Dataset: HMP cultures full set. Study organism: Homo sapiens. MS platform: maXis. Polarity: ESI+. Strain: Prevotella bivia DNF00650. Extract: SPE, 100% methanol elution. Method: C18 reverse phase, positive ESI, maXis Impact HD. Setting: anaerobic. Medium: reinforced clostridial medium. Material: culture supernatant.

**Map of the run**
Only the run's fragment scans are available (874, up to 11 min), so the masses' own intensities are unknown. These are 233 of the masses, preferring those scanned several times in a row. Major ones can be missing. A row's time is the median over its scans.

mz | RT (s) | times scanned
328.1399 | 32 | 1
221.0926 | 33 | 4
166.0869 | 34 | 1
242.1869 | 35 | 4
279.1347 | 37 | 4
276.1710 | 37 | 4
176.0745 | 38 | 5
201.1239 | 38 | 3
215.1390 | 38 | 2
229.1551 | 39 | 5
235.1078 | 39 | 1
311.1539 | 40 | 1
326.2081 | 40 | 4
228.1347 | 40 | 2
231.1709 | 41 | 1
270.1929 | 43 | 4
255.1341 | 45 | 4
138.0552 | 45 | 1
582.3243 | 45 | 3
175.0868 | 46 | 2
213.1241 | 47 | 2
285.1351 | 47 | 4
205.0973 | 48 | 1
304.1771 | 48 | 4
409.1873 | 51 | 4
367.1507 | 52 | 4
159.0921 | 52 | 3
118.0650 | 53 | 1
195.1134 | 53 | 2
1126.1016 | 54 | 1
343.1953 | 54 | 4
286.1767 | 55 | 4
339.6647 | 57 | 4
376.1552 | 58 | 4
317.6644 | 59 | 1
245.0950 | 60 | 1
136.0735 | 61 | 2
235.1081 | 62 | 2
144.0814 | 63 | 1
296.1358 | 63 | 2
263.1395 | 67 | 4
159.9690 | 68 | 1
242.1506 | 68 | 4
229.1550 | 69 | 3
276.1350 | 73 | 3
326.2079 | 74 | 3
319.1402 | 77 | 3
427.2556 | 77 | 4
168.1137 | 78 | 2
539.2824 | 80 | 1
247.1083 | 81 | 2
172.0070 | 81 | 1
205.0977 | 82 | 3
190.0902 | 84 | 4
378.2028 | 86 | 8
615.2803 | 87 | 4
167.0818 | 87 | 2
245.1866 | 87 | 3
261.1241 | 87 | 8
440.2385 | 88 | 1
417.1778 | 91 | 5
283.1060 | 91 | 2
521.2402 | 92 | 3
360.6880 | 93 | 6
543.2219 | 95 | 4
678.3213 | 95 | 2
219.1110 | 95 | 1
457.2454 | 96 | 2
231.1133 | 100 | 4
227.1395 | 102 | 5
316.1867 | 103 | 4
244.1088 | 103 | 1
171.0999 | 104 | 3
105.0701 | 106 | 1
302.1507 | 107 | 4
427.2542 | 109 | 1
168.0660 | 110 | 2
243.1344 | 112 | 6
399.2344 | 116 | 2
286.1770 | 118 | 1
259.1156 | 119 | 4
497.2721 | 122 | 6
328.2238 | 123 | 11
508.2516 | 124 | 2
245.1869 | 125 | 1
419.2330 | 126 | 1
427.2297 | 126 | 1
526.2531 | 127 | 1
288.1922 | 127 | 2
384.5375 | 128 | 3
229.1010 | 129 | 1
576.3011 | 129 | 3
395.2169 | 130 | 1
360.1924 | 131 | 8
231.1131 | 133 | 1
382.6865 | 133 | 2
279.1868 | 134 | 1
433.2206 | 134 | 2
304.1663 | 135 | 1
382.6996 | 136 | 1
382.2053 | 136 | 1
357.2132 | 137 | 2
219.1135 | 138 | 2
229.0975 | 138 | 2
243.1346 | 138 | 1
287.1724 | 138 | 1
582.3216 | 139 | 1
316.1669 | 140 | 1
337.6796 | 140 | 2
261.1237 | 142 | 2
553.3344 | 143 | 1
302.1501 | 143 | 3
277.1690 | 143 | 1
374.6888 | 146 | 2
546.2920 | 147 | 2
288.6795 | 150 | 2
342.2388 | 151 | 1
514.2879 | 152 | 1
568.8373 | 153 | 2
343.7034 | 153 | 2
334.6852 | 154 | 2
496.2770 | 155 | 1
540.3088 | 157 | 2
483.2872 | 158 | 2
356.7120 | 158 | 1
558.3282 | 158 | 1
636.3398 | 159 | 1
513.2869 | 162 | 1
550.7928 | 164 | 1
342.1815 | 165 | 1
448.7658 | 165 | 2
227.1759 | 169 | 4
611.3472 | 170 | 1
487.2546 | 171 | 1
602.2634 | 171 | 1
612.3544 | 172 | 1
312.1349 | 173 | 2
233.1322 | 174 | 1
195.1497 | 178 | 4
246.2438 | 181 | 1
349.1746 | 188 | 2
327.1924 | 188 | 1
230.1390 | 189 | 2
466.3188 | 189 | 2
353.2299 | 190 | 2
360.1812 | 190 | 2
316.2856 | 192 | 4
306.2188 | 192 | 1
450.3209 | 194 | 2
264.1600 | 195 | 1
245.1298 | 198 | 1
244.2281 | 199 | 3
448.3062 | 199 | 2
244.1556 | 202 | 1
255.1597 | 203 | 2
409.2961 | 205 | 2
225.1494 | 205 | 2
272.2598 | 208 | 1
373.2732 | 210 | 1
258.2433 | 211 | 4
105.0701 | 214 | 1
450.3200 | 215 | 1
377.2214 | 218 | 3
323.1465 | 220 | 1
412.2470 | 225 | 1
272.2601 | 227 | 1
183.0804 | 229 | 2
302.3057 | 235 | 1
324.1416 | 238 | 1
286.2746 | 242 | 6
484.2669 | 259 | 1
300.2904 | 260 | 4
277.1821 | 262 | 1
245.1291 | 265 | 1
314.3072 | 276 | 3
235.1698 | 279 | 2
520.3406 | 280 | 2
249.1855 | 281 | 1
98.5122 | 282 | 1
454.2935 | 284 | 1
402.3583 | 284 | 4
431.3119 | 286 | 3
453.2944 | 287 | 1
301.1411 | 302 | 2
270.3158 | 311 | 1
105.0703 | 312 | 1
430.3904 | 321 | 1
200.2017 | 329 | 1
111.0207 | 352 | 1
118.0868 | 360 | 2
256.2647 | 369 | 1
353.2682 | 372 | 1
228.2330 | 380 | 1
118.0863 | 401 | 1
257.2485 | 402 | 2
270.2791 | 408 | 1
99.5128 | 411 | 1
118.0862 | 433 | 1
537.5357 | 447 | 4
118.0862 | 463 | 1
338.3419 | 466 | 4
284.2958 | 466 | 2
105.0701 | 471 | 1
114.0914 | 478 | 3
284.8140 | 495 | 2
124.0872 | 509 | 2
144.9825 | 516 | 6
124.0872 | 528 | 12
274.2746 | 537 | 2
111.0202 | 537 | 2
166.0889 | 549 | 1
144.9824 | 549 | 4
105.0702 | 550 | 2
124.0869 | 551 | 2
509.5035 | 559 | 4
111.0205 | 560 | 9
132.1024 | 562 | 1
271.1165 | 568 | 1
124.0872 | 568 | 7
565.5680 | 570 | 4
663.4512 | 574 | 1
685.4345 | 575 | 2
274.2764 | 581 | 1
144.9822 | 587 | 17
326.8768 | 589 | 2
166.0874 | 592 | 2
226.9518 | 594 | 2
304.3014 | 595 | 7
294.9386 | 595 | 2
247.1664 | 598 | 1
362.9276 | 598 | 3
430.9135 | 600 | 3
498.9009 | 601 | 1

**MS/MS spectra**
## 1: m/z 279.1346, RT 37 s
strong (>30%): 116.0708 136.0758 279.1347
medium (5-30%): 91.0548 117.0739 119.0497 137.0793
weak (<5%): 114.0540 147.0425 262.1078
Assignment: tyrosyl-proline, C14H18N2O4, [M+H]+, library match (level 2). SMILES NC(Cc1ccc(O)cc1)C(=O)N1CCCC1C(=O)O.
Fragment ions:
  279.1347 = C14H19N2O4+ precursor
  262.1078 = C14H16NO4+ (loss of NH3)
  147.0425 = C9H7O2+ (loss of C5H12N2O2)
  136.0758 = C8H10NO+ tyrosine immonium
  119.0497 = C8H7O+ (loss of C6H12N2O3)
  116.0708 = C5H10NO2+ from *N1CCCC1C(=O)O
  114.0540 = C5H8NO2+ from *N1CCCC1C(=O)O
  91.0548 = C7H7+ benzyl/tropylium

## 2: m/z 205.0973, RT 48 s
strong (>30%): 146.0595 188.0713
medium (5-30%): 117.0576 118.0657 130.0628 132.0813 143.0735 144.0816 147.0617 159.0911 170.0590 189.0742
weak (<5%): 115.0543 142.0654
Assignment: Neutral formula C11H12N2O2 ([M+H]+); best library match Tryptophan, SMILES NC(Cc1c[nH]c2ccccc12)C(=O)O. Compound class: Indoles and derivatives.
Fragment ions:
  188.0713 = C11H10NO2+ (loss of NH3)
  170.0590 = C11H8NO+ (loss of H2O + NH3)
  159.0911 = C10H11N2+ tryptophan immonium
  146.0595 = C9H8NO+ (loss of C2H5NO)
  143.0735 = C10H9N+•
  142.0654 = C10H8N+ (loss of CH5NO2)
  132.0813 = C9H10N+ from *Cc1c[nH]c2ccccc12
  118.0657 = C8H8N+ from *c1c[nH]c2ccccc12
  115.0543 = C9H7+ (loss of C2H6N2O2)

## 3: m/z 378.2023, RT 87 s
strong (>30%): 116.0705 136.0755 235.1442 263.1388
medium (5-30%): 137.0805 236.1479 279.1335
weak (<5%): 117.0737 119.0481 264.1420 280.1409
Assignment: Likely Tyr-Val-Pro, CC(C)C(NC(=O)C(N)Cc1ccc(O)cc1)C(=O)N1CCCC1C(=O)O or a close isomer (C19H27N3O5, [M+H]+). Confidence 0.70. Class: Carboxylic acids and derivatives.
Fragment ions:
  279.1335 = C14H19N2O4+ (loss of C5H9NO)
  263.1388 = C14H19N2O3+ (loss of C5H9NO2)
  235.1442 = C13H19N2O2+ (loss of C6H9NO3)
  136.0755 = C8H10NO+
  119.0481 = C8H7O+
  116.0705 = C5H10NO2+

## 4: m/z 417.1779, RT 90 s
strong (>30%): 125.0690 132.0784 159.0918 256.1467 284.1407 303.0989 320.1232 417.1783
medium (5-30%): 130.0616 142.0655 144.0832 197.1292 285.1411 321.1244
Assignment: [M+H]+ of C20H24N4O6; a weak lead is O=C(O)CC(NC(=O)C(Cc1c[nH]c2ccccc12)NC(=O)C1CCCN1)C(=O)O or something close to it. A better scan would help confirm this. Confidence 0.60.
Fragment ions:
  417.1783 = C20H25N4O6+ precursor
  320.1232 = C15H18N3O5+ (loss of C5H7NO)
  256.1467 = C17H20O2+•
  197.1292 = C10H17N2O2+
  159.0918 = C10H11N2+
  142.0655 = C10H8N+
  130.0616 = C4H8N3O2+

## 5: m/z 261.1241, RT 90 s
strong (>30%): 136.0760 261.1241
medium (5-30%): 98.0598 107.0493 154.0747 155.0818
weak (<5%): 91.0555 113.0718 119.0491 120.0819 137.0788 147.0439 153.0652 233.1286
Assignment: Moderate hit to cyclo(tyrosyl-prolyl), O=C1C(Cc2ccc(O)cc2)N=C(O)C2CCCN12; C14H16N2O3 as [M+H]+. The formula is firmer than the structure.
Fragment ions:
  261.1241 = C14H17N2O3+ precursor
  233.1286 = C13H17N2O2+ (loss of CO)
  155.0818 = C7H11N2O2+ (loss of C7H6O)
  153.0652 = C7H9N2O2+ (loss of C7H8O)
  147.0439 = C9H7O2+ (loss of C5H10N2O)
  136.0760 = C8H10NO+ (loss of C6H7NO2)
  119.0491 = C8H7O+ (loss of C6H10N2O2)
  113.0718 = C5H9N2O+ (loss of C9H8O2)
  107.0493 = C7H7O+ (loss of C7H10N2O2)
  98.0598 = C5H8NO+ (loss of C9H9NO2)

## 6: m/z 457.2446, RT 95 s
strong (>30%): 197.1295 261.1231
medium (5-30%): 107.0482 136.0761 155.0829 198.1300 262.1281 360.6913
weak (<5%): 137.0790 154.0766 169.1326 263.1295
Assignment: [M+H]+ of C24H32N4O5; a weak lead is Mabetailiamide, CC(C)C1NC(=O)C2CCCN2C(=O)C(Cc2ccc(O)cc2)NC(=O)C2CCCN2C1=O or something close to it. Confidence 0.58. Class: Carboxylic acids and derivatives.
Fragment ions:
  261.1231 = C14H17N2O3+ (loss of C10H16N2O2)
  169.1326 = C9H17N2O+
  136.0761 = C8H10NO+
  107.0482 = C7H7O+

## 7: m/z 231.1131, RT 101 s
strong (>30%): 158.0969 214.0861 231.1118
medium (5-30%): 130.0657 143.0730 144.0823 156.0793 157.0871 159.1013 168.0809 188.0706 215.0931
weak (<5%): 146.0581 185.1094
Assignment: C13H14N2O2, seen as [M+H]+. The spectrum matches Tetrahydroharman-3-carboxylic acid, CC1NC(C(=O)O)Cc2c1[nH]c1ccccc21 (MSI level 2). Belongs to Harmala alkaloids.
Fragment ions:
  231.1118 = C13H15N2O2+ precursor
  214.0861 = C13H12NO2+ (loss of NH3)
  188.0706 = C11H10NO2+ (loss of C2H5N)
  168.0809 = C12H10N+ (loss of CH5NO2)
  158.0969 = C11H12N+ (loss of C2H3NO2)
  156.0793 = C11H10N+ (loss of C2H5NO2)
  143.0730 = C10H9N+•
  130.0657 = C9H8N+ indolylmethyl (quinolinium)

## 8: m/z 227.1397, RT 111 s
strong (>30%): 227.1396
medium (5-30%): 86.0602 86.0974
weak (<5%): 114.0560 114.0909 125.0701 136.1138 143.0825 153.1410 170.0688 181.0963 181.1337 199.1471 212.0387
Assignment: Neutral formula C11H18N2O3 ([M+H]+); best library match cyclo(L-Leu-L-4-Hyp), SMILES CC(C)CC1NC(=O)C2CC(O)CN2C1=O. A positional isomer or stereoisomer could give the same spectrum. Class: Organic acids and derivatives > Carboxylic acids and derivatives.
Fragment ions:
  227.1396 = C11H19N2O3+ precursor
  181.1337 = C10H17N2O+ (loss of CH2O2)
  114.0909 = C6H12NO+ (loss of C5H7NO2)
  86.0974 = C5H12N+ (loss of C6H7NO3)
  86.0602 = C4H8NO+ (loss of C7H11NO2)

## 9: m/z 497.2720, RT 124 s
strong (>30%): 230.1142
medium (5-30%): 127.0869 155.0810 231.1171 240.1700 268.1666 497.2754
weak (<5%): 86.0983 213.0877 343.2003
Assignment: [M+H]+ of C22H36N6O7; a weak lead is CCC(C)C(NC(=O)C1CCCN1C(=O)CN)C(=O)N1CCCC1C(=O)NC(CC(N)=O)C(=O)O or something close to it. Confidence 0.52. Class: Polypeptides.
Fragment ions:
  497.2754 = C22H37N6O7+ precursor
  240.1700 = C12H22N3O2+
  155.0810 = C7H11N2O2+
  127.0869 = C6H11N2O+

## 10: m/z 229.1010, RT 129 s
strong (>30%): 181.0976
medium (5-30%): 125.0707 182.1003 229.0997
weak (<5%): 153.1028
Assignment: [M+H]+ of C10H16N2O2S; a weak lead is cyclo(methionylpropyl), CSCCC1NC(=O)C2CCCN2C1=O or something close to it. Confidence 0.60.
Fragment ions:
  229.0997 = C10H17N2O2S+ precursor
  181.0976 = C9H13N2O2+ (loss of CH4S)
  125.0707 = C6H9N2O+ (loss of C4H8OS)

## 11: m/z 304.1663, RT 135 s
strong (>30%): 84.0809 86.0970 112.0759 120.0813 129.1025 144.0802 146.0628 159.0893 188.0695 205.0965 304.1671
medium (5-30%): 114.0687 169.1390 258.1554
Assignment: [M+H]+ of C16H21N3O3; a weak lead is Val-trp, CC(C)C(N)C(=O)NC(Cc1c[nH]c2ccccc12)C(=O)O or something close to it. Confidence 0.54.
Fragment ions:
  304.1671 = C16H22N3O3+ precursor
  205.0965 = C11H13N2O2+ (loss of C5H9NO)
  188.0695 = C11H10NO2+ (loss of C5H12N2O)
  144.0802 = C10H10N+ (loss of C6H12N2O3)
  129.1025 = C6H13N2O+ (loss of C10H9NO2)
  120.0813 = C8H10N+ (loss of C8H12N2O3)
  112.0759 = C6H10NO+ (loss of C10H12N2O2)
  86.0970 = C5H12N+
  84.0809 = C5H10N+
Structure candidates for C16H21N3O3 [M+H]+, most likely first:
  Val-trp, CC(C)C(N)C(=O)NC(Cc1c[nH]c2ccccc12)C(=O)O 0.32
  2-(2-aminopentanoylamino)-3-(1H-indol-3-yl)propanoic acid, CCCC(N)C(=O)NC(Cc1c[nH]c2ccccc12)C(=O)O 0.13
  tryptophylvaline, CC(C)C(NC(=O)C(N)Cc1c[nH]c2ccccc12)C(=O)O 0.05
  NCCCCC(=O)NC(Cc1c[nH]c2ccccc12)C(=O)O (in silico) 0.04
  not listed 0.46

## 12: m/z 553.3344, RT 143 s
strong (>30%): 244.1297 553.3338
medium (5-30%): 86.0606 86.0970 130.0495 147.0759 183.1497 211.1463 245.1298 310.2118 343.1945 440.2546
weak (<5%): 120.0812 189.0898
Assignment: [M+H]+ of C26H44N6O7; a weak lead is CC(C)CC(N)C(=O)N1CCCC1C(=O)NC(C(=O)N1CCCC1C(=O)NC(CCC(N)=O)C(=O)O)C(C)C or something close to it. Confidence 0.51.
Fragment ions:
  553.3338 = C26H45N6O7+ precursor
  440.2546 = C25H34N3O4+
  310.2118 = C16H28N3O3+
  245.1298 = C19H17+
  211.1463 = C16H19+
  183.1497 = C10H19N2O+
  147.0759 = C5H11N2O3+
  130.0495 = C5H8NO3+
  120.0812 = C8H10N+
  86.0970 = C5H12N+
  86.0606 = C4H8NO+

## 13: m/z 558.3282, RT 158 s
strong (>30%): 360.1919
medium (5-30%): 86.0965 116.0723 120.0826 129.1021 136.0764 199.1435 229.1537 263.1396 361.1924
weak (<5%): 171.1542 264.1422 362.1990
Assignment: [M+H]+ of C29H43N5O6; a weak lead is CC(C)C(N)C(=O)NC(C(=O)N1CCCC1C(=O)N1CCCC1C(=O)NC(Cc1ccccc1)C(=O)O)C(C)C or something close to it. Confidence 0.65. Class: Polypeptides.
Fragment ions:
  360.1919 = C19H26N3O4+ (loss of C10H18N2O2)
  263.1396 = C14H19N2O3+
  229.1537 = C11H21N2O3+
  199.1435 = C10H19N2O2+
  136.0764 = C8H10NO+
  129.1021 = C6H13N2O+
  86.0965 = C5H12N+

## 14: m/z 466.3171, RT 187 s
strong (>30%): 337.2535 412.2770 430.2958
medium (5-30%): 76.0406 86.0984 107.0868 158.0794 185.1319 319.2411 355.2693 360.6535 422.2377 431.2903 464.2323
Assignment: [M+H]+ of C26H43NO6; a weak lead is glycocholic acid, CC(CCC(=O)NCC(=O)O)C1CCC2C3C(O)CC4CC(O)CCC4(C)C3CC(O)C12C or something close to it. Confidence 0.58. Class: Steroids and steroid derivatives.
Fragment ions:
  430.2958 = C26H40NO4+ (loss of 2 H2O)
  337.2535 = C24H33O+
  319.2411 = C24H31+
  185.1319 = C14H17+

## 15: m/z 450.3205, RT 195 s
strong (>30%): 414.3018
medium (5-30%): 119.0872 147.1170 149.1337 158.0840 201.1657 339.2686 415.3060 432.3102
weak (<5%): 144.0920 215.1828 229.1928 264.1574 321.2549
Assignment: Formula C26H43NO5, ion [M+H]+. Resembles Glycoursodeoxycholic acid (C(=O)(CCC(C)C1CCC2C3C(O)CC4CC(O)CCC4(C)C3CCC12C)NCC(=O)O) but not peak for peak; possibly an isomer. Could also be Glycohyodeoxycholic acid (CC(CCC(=O)NCC(=O)O)C1CCC2C3CC(O)C4CC(O)CCC4(C)C3CCC12C).
Fragment ions:
  432.3102 = C26H42NO4+ (loss of H2O)
  414.3018 = C26H40NO3+ (loss of 2 H2O)
  339.2686 = C24H35O+
  321.2549 = C24H33+
  229.1928 = C17H25+
  147.1170 = C11H15+

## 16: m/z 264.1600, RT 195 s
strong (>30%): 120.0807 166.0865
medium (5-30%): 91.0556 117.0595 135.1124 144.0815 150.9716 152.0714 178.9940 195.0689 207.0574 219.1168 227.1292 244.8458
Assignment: [M+H]+ of C15H21NO3; a weak lead is Phe-C6:0, CCCCCC(=O)NC(Cc1ccccc1)C(=O)O or something close to it. Confidence 0.62. Class: Carboxylic acids and derivatives.
Fragment ions:
  227.1292 = C15H17NO+•
  166.0865 = C9H12NO2+ (loss of C6H10O)
  144.0815 = C10H10N+ (loss of C5H12O3)
  120.0807 = C8H10N+ (loss of C7H12O3)
Structure candidates for C15H21NO3 [M+H]+, most likely first:
  Phe-C6:0, CCCCCC(=O)NC(Cc1ccccc1)C(=O)O 0.40
  2-(4-methylpentanoylamino)-3-phenylpropanoic acid, CC(C)CCC(=O)NC(Cc1ccccc1)C(=O)O 0.14
  not listed 0.46

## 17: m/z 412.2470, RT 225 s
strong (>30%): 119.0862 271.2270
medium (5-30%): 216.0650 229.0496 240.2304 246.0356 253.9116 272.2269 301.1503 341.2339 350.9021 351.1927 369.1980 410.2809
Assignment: LPE 13:0, C18H38NO7P, [M+H]+; lysophosphatidylethanolamine by its class-specific fragments.
Fragment ions:
  351.1927 = C16H32O6P+ (loss of C2H7NO)
  271.2270 = C16H31O3+ (loss of C2H8NO4P)
  240.2304 = C15H30NO+ (loss of C3H9O6P)
  119.0862 = C9H11+

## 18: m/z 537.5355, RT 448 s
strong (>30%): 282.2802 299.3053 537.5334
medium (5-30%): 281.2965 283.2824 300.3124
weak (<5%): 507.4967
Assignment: [M+H]+ of C34H68N2O2; a weak lead is N-[2-(hexadecanoylamino)ethyl]hexadecanamide, CCCCCCCCCCCCCCCC(=O)NCCNC(=O)CCCCCCCCCCCCCCC or something close to it. Confidence 0.66. Class: Fatty Acyls.
Fragment ions:
  537.5334 = C34H69N2O2+ precursor
  299.3053 = C18H39N2O+
  282.2802 = C18H36NO+
  281.2965 = C18H37N2+

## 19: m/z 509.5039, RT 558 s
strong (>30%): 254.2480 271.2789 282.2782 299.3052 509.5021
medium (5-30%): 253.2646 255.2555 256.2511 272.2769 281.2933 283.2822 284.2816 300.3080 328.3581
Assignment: Likely N-[2-(tetradecanoylamino)ethyl]hexadecanamide, CCCCCCCCCCCCCCCC(=O)NCCNC(=O)CCCCCCCCCCCCC or a close isomer (C32H64N2O2, [M+H]+). Confidence 0.76. Class: Fatty Acyls.
Fragment ions:
  509.5021 = C32H65N2O2+ precursor
  328.3581 = C21H46NO+ (loss of C11H19NO)
  299.3052 = C18H39N2O+
  282.2782 = C18H36NO+
  281.2933 = C18H37N2+
  254.2480 = C16H32NO+
  253.2646 = C16H33N2+

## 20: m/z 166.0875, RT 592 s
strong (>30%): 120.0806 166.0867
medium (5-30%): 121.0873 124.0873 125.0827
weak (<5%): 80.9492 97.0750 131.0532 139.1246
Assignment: [M+H]+ of C9H11NO2, probably Phenylalanine, NC(Cc1ccccc1)C(=O)O. Confidence 0.88. Class: Carboxylic acids and derivatives.
Fragment ions:
  166.0867 = C9H12NO2+ precursor
  120.0806 = C8H10N+ phenylalanine immonium
Structure candidates for C9H11NO2 [M+H]+, most likely first:
  Phenylalanine, NC(Cc1ccccc1)C(=O)O 0.88
  not listed 0.12

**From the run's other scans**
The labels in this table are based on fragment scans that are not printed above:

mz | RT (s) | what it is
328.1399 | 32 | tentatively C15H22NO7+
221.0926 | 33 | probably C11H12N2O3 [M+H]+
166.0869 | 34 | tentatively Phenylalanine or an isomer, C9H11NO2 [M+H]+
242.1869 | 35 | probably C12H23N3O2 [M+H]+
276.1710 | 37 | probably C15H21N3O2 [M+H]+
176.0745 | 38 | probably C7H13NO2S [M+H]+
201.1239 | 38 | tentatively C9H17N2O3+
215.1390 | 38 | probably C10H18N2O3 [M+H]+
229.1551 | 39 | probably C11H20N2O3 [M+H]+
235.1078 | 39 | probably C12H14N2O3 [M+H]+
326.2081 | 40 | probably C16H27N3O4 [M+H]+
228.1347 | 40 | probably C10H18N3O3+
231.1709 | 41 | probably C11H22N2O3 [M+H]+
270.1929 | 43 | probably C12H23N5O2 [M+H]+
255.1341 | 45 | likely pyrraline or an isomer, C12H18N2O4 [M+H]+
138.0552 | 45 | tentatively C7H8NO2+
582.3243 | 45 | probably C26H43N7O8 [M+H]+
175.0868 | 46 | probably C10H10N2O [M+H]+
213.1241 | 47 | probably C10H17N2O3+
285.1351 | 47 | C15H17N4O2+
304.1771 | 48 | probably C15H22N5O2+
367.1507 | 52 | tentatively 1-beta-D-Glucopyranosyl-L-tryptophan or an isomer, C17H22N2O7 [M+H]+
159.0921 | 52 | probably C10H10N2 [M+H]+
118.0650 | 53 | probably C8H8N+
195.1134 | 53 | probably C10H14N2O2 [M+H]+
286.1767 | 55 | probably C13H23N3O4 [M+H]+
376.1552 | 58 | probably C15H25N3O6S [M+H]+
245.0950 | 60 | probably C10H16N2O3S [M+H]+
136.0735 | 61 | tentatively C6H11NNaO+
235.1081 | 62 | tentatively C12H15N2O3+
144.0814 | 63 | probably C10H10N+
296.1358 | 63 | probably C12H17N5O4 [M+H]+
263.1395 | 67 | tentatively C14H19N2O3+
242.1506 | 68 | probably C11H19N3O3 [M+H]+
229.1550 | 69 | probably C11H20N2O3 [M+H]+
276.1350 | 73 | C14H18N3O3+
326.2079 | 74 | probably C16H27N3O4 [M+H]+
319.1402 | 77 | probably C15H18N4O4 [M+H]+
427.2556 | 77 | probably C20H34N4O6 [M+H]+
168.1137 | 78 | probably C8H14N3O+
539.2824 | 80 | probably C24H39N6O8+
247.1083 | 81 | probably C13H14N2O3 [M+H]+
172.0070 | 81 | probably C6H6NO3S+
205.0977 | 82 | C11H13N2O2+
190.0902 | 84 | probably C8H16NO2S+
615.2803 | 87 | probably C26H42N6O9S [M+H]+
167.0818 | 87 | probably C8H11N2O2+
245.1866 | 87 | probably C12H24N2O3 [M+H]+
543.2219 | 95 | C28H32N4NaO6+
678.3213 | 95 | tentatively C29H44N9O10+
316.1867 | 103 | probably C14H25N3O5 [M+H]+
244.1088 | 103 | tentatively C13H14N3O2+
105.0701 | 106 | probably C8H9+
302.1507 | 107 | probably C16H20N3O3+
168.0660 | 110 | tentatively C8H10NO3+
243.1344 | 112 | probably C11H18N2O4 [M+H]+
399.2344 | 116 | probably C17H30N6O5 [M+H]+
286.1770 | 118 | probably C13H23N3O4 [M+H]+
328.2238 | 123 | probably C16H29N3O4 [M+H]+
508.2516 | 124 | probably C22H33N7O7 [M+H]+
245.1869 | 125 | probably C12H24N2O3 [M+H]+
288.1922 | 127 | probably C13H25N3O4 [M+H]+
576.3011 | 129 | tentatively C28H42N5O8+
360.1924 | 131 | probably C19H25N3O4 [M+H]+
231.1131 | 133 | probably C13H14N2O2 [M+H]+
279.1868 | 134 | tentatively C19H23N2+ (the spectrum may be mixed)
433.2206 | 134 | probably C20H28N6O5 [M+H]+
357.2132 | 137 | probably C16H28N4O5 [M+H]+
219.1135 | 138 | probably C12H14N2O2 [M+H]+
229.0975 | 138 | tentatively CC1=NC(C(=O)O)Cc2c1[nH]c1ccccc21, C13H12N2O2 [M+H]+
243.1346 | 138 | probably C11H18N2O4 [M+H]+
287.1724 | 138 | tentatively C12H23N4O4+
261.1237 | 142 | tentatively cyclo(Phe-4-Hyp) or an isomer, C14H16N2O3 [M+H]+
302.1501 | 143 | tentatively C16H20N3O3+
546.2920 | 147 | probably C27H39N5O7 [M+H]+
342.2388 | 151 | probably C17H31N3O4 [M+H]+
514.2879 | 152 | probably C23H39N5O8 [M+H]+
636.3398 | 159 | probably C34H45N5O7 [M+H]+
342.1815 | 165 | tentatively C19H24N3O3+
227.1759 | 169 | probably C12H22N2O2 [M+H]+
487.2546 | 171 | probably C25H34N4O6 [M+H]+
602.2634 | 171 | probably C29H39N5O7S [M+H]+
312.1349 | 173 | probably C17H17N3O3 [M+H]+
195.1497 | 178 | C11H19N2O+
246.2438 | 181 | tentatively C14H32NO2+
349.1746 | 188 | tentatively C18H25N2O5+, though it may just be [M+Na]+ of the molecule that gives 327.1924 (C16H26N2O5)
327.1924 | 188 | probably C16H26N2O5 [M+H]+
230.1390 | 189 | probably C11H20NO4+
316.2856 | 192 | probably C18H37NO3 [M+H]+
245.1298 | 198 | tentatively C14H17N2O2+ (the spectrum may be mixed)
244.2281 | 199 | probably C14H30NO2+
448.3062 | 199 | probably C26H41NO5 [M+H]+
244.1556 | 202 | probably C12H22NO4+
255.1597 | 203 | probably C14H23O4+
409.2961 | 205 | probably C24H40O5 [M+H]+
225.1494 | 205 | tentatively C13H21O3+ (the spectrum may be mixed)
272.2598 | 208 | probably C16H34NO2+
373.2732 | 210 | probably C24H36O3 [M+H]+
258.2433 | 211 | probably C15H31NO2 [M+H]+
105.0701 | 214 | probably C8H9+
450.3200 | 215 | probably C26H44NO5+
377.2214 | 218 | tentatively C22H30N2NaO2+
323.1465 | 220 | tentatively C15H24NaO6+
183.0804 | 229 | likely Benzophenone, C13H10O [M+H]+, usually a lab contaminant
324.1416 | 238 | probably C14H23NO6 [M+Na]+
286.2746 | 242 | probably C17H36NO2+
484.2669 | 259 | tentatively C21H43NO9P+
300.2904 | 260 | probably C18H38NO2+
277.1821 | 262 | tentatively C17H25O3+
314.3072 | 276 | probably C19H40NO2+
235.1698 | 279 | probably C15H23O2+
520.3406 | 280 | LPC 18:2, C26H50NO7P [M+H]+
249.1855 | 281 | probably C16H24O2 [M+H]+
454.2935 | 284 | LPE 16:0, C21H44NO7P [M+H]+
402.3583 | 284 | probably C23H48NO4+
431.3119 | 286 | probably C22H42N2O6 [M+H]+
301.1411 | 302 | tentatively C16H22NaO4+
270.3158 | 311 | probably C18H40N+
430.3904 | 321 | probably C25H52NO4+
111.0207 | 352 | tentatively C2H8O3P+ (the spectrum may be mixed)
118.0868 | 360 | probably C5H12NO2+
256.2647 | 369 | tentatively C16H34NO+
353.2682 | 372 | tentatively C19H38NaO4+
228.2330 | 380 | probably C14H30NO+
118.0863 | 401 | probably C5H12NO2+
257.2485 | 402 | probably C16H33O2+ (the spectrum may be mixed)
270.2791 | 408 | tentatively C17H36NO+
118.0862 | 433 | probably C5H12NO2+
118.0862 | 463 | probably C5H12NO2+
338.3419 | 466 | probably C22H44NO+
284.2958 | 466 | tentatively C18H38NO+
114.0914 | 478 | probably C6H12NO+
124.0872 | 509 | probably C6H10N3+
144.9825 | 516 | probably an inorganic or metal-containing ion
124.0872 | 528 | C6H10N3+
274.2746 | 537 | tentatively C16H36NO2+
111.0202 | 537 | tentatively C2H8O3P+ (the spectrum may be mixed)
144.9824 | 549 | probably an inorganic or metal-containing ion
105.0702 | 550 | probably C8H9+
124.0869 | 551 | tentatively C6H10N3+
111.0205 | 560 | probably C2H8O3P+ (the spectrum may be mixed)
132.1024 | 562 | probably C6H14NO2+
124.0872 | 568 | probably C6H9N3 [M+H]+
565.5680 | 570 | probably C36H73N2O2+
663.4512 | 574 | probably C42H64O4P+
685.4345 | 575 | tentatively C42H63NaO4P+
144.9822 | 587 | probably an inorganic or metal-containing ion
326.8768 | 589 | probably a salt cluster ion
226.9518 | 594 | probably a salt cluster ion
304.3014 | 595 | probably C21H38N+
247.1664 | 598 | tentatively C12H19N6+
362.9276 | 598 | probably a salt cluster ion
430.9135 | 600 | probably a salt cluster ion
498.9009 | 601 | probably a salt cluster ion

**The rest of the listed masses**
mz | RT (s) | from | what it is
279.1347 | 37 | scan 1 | putatively tyrosyl-proline, C14H18N2O4 [M+H]+
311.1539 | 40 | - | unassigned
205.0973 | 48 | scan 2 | putatively Tryptophan, C11H12N2O2 [M+H]+
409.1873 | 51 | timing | probably [2M+H]+ of the molecule that gives 205.0973 (putatively Tryptophan)
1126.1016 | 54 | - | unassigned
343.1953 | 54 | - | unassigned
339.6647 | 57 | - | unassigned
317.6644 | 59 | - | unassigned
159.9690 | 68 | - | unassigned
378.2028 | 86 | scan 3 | likely Tyr-Val-Pro or an isomer, C19H27N3O5 [M+H]+
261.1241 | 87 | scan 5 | tentatively cyclo(tyrosyl-prolyl) or an isomer, C14H16N2O3 [M+H]+
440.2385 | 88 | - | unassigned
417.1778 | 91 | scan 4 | tentatively O=C(O)CC(NC(=O)C(Cc1c[nH]c2ccccc12)NC(=O)C1CCCN1)C(=O)O or an isomer, C20H24N4O6 [M+H]+
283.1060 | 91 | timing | probably [M+Na]+ of the molecule that gives 261.1241 (tentatively cyclo(tyrosyl-prolyl) or an isomer)
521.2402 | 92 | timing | probably [2M+H]+ of the molecule that gives 261.1241 (tentatively cyclo(tyrosyl-prolyl) or an isomer)
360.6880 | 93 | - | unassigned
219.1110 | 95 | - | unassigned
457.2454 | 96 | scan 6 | tentatively Mabetailiamide or an isomer, C24H32N4O5 [M+H]+
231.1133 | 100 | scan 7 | putatively Tetrahydroharman-3-carboxylic acid, C13H14N2O2 [M+H]+
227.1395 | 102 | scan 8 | putatively cyclo(L-Leu-L-4-Hyp) or an isomer, C11H18N2O3 [M+H]+
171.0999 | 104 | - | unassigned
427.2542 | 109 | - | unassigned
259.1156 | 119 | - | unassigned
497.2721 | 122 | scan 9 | tentatively CCC(C)C(NC(=O)C1CCCN1C(=O)CN)C(=O)N1CCCC1C(=O)NC(CC(N)=O)C(=O)O or an isomer, C22H36N6O7 [M+H]+
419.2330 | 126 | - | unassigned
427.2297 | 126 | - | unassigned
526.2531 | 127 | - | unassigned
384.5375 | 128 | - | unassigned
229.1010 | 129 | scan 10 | tentatively cyclo(methionylpropyl) or an isomer, C10H16N2O2S [M+H]+
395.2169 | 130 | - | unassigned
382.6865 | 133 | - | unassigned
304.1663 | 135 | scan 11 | tentatively Val-trp or an isomer, C16H21N3O3 [M+H]+
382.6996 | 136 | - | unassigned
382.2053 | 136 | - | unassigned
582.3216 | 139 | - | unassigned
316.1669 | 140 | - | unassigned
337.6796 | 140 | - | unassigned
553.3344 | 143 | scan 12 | tentatively CC(C)CC(N)C(=O)N1CCCC1C(=O)NC(C(=O)N1CCCC1C(=O)NC(CCC(N)=O)C(=O)O)C(C)C or an isomer, C26H44N6O7 [M+H]+
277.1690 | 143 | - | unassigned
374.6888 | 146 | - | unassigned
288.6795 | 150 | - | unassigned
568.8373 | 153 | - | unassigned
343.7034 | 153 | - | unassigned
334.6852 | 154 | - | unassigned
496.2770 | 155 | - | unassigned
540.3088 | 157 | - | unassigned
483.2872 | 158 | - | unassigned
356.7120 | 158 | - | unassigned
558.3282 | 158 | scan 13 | tentatively CC(C)C(N)C(=O)NC(C(=O)N1CCCC1C(=O)N1CCCC1C(=O)NC(Cc1ccccc1)C(=O)O)C(C)C or an isomer, C29H43N5O6 [M+H]+
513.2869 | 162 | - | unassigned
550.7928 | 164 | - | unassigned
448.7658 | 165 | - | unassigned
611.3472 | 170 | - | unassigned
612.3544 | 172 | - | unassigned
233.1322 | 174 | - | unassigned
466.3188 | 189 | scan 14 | tentatively glycocholic acid or an isomer, C26H43NO6 [M+H]+
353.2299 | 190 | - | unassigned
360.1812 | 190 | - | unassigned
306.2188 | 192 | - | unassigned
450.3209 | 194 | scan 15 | tentatively Glycoursodeoxycholic acid or an isomer, C26H43NO5 [M+H]+
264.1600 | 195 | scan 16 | tentatively Phe-C6:0 or an isomer, C15H21NO3 [M+H]+
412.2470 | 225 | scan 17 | LPE 13:0, C18H38NO7P [M+H]+
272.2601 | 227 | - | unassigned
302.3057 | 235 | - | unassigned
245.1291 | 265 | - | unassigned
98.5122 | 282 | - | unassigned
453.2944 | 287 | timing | probably [M+Na]+ of the molecule that gives 431.3119 (C22H42N2O6)
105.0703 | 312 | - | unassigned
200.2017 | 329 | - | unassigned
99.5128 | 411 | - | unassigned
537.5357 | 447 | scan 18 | tentatively N-[2-(hexadecanoylamino)ethyl]hexadecanamide or an isomer, C34H68N2O2 [M+H]+, usually a lab contaminant
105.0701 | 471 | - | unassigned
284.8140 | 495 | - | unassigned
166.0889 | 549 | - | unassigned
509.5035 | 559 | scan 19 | likely N-[2-(tetradecanoylamino)ethyl]hexadecanamide or an isomer, C32H64N2O2 [M+H]+, usually a lab contaminant
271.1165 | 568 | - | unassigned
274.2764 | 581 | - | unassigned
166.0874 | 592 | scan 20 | likely Phenylalanine, C9H11NO2 [M+H]+
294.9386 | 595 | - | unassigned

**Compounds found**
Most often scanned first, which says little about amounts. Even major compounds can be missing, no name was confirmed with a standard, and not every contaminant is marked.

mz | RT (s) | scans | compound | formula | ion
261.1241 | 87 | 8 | tentatively cyclo(tyrosyl-prolyl) or an isomer | C14H16N2O3 | [M+H]+
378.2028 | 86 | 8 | likely Tyr-Val-Pro or an isomer | C19H27N3O5 | [M+H]+
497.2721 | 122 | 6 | tentatively CCC(C)C(NC(=O)C1CCCN1C(=O)CN)C(=O)N1CCCC1C(=O)NC(CC(N)=O)C(=O)O or an isomer | C22H36N6O7 | [M+H]+
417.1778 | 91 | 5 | tentatively O=C(O)CC(NC(=O)C(Cc1c[nH]c2ccccc12)NC(=O)C1CCCN1)C(=O)O or an isomer | C20H24N4O6 | [M+H]+
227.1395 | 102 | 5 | putatively cyclo(L-Leu-L-4-Hyp) or an isomer | C11H18N2O3 | [M+H]+
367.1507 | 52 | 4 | tentatively 1-beta-D-Glucopyranosyl-L-tryptophan or an isomer | C17H22N2O7 | [M+H]+
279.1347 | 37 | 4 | putatively tyrosyl-proline | C14H18N2O4 | [M+H]+
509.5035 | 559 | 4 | likely N-[2-(tetradecanoylamino)ethyl]hexadecanamide or an isomer, usually a lab contaminant | C32H64N2O2 | [M+H]+
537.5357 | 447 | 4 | tentatively N-[2-(hexadecanoylamino)ethyl]hexadecanamide or an isomer, usually a lab contaminant | C34H68N2O2 | [M+H]+
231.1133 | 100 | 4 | putatively Tetrahydroharman-3-carboxylic acid | C13H14N2O2 | [M+H]+
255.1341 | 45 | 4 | likely pyrraline or an isomer | C12H18N2O4 | [M+H]+
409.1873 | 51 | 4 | putatively Tryptophan | C11H12N2O2 | probably [2M+H]+
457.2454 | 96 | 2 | tentatively Mabetailiamide or an isomer | C24H32N4O5 | [M+H]+
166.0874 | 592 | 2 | likely Phenylalanine | C9H11NO2 | [M+H]+
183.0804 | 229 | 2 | likely Benzophenone, usually a lab contaminant | C13H10O | [M+H]+
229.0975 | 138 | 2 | tentatively CC1=NC(C(=O)O)Cc2c1[nH]c1ccccc21 | C13H12N2O2 | [M+H]+
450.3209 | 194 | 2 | tentatively Glycoursodeoxycholic acid or an isomer | C26H43NO5 | [M+H]+
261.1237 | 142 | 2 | tentatively cyclo(Phe-4-Hyp) or an isomer | C14H16N2O3 | [M+H]+
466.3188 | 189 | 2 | tentatively glycocholic acid or an isomer | C26H43NO6 | [M+H]+
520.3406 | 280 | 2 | LPC 18:2 | C26H50NO7P | [M+H]+
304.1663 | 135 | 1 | tentatively Val-trp or an isomer | C16H21N3O3 | [M+H]+
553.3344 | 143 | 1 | tentatively CC(C)CC(N)C(=O)N1CCCC1C(=O)NC(C(=O)N1CCCC1C(=O)NC(CCC(N)=O)C(=O)O)C(C)C or an isomer | C26H44N6O7 | [M+H]+
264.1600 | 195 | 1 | tentatively Phe-C6:0 or an isomer | C15H21NO3 | [M+H]+
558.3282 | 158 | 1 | tentatively CC(C)C(N)C(=O)NC(C(=O)N1CCCC1C(=O)N1CCCC1C(=O)NC(Cc1ccccc1)C(=O)O)C(C)C or an isomer | C29H43N5O6 | [M+H]+
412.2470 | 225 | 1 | LPE 13:0 | C18H38NO7P | [M+H]+
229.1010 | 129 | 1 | tentatively cyclo(methionylpropyl) or an isomer | C10H16N2O2S | [M+H]+
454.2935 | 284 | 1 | LPE 16:0 | C21H44NO7P | [M+H]+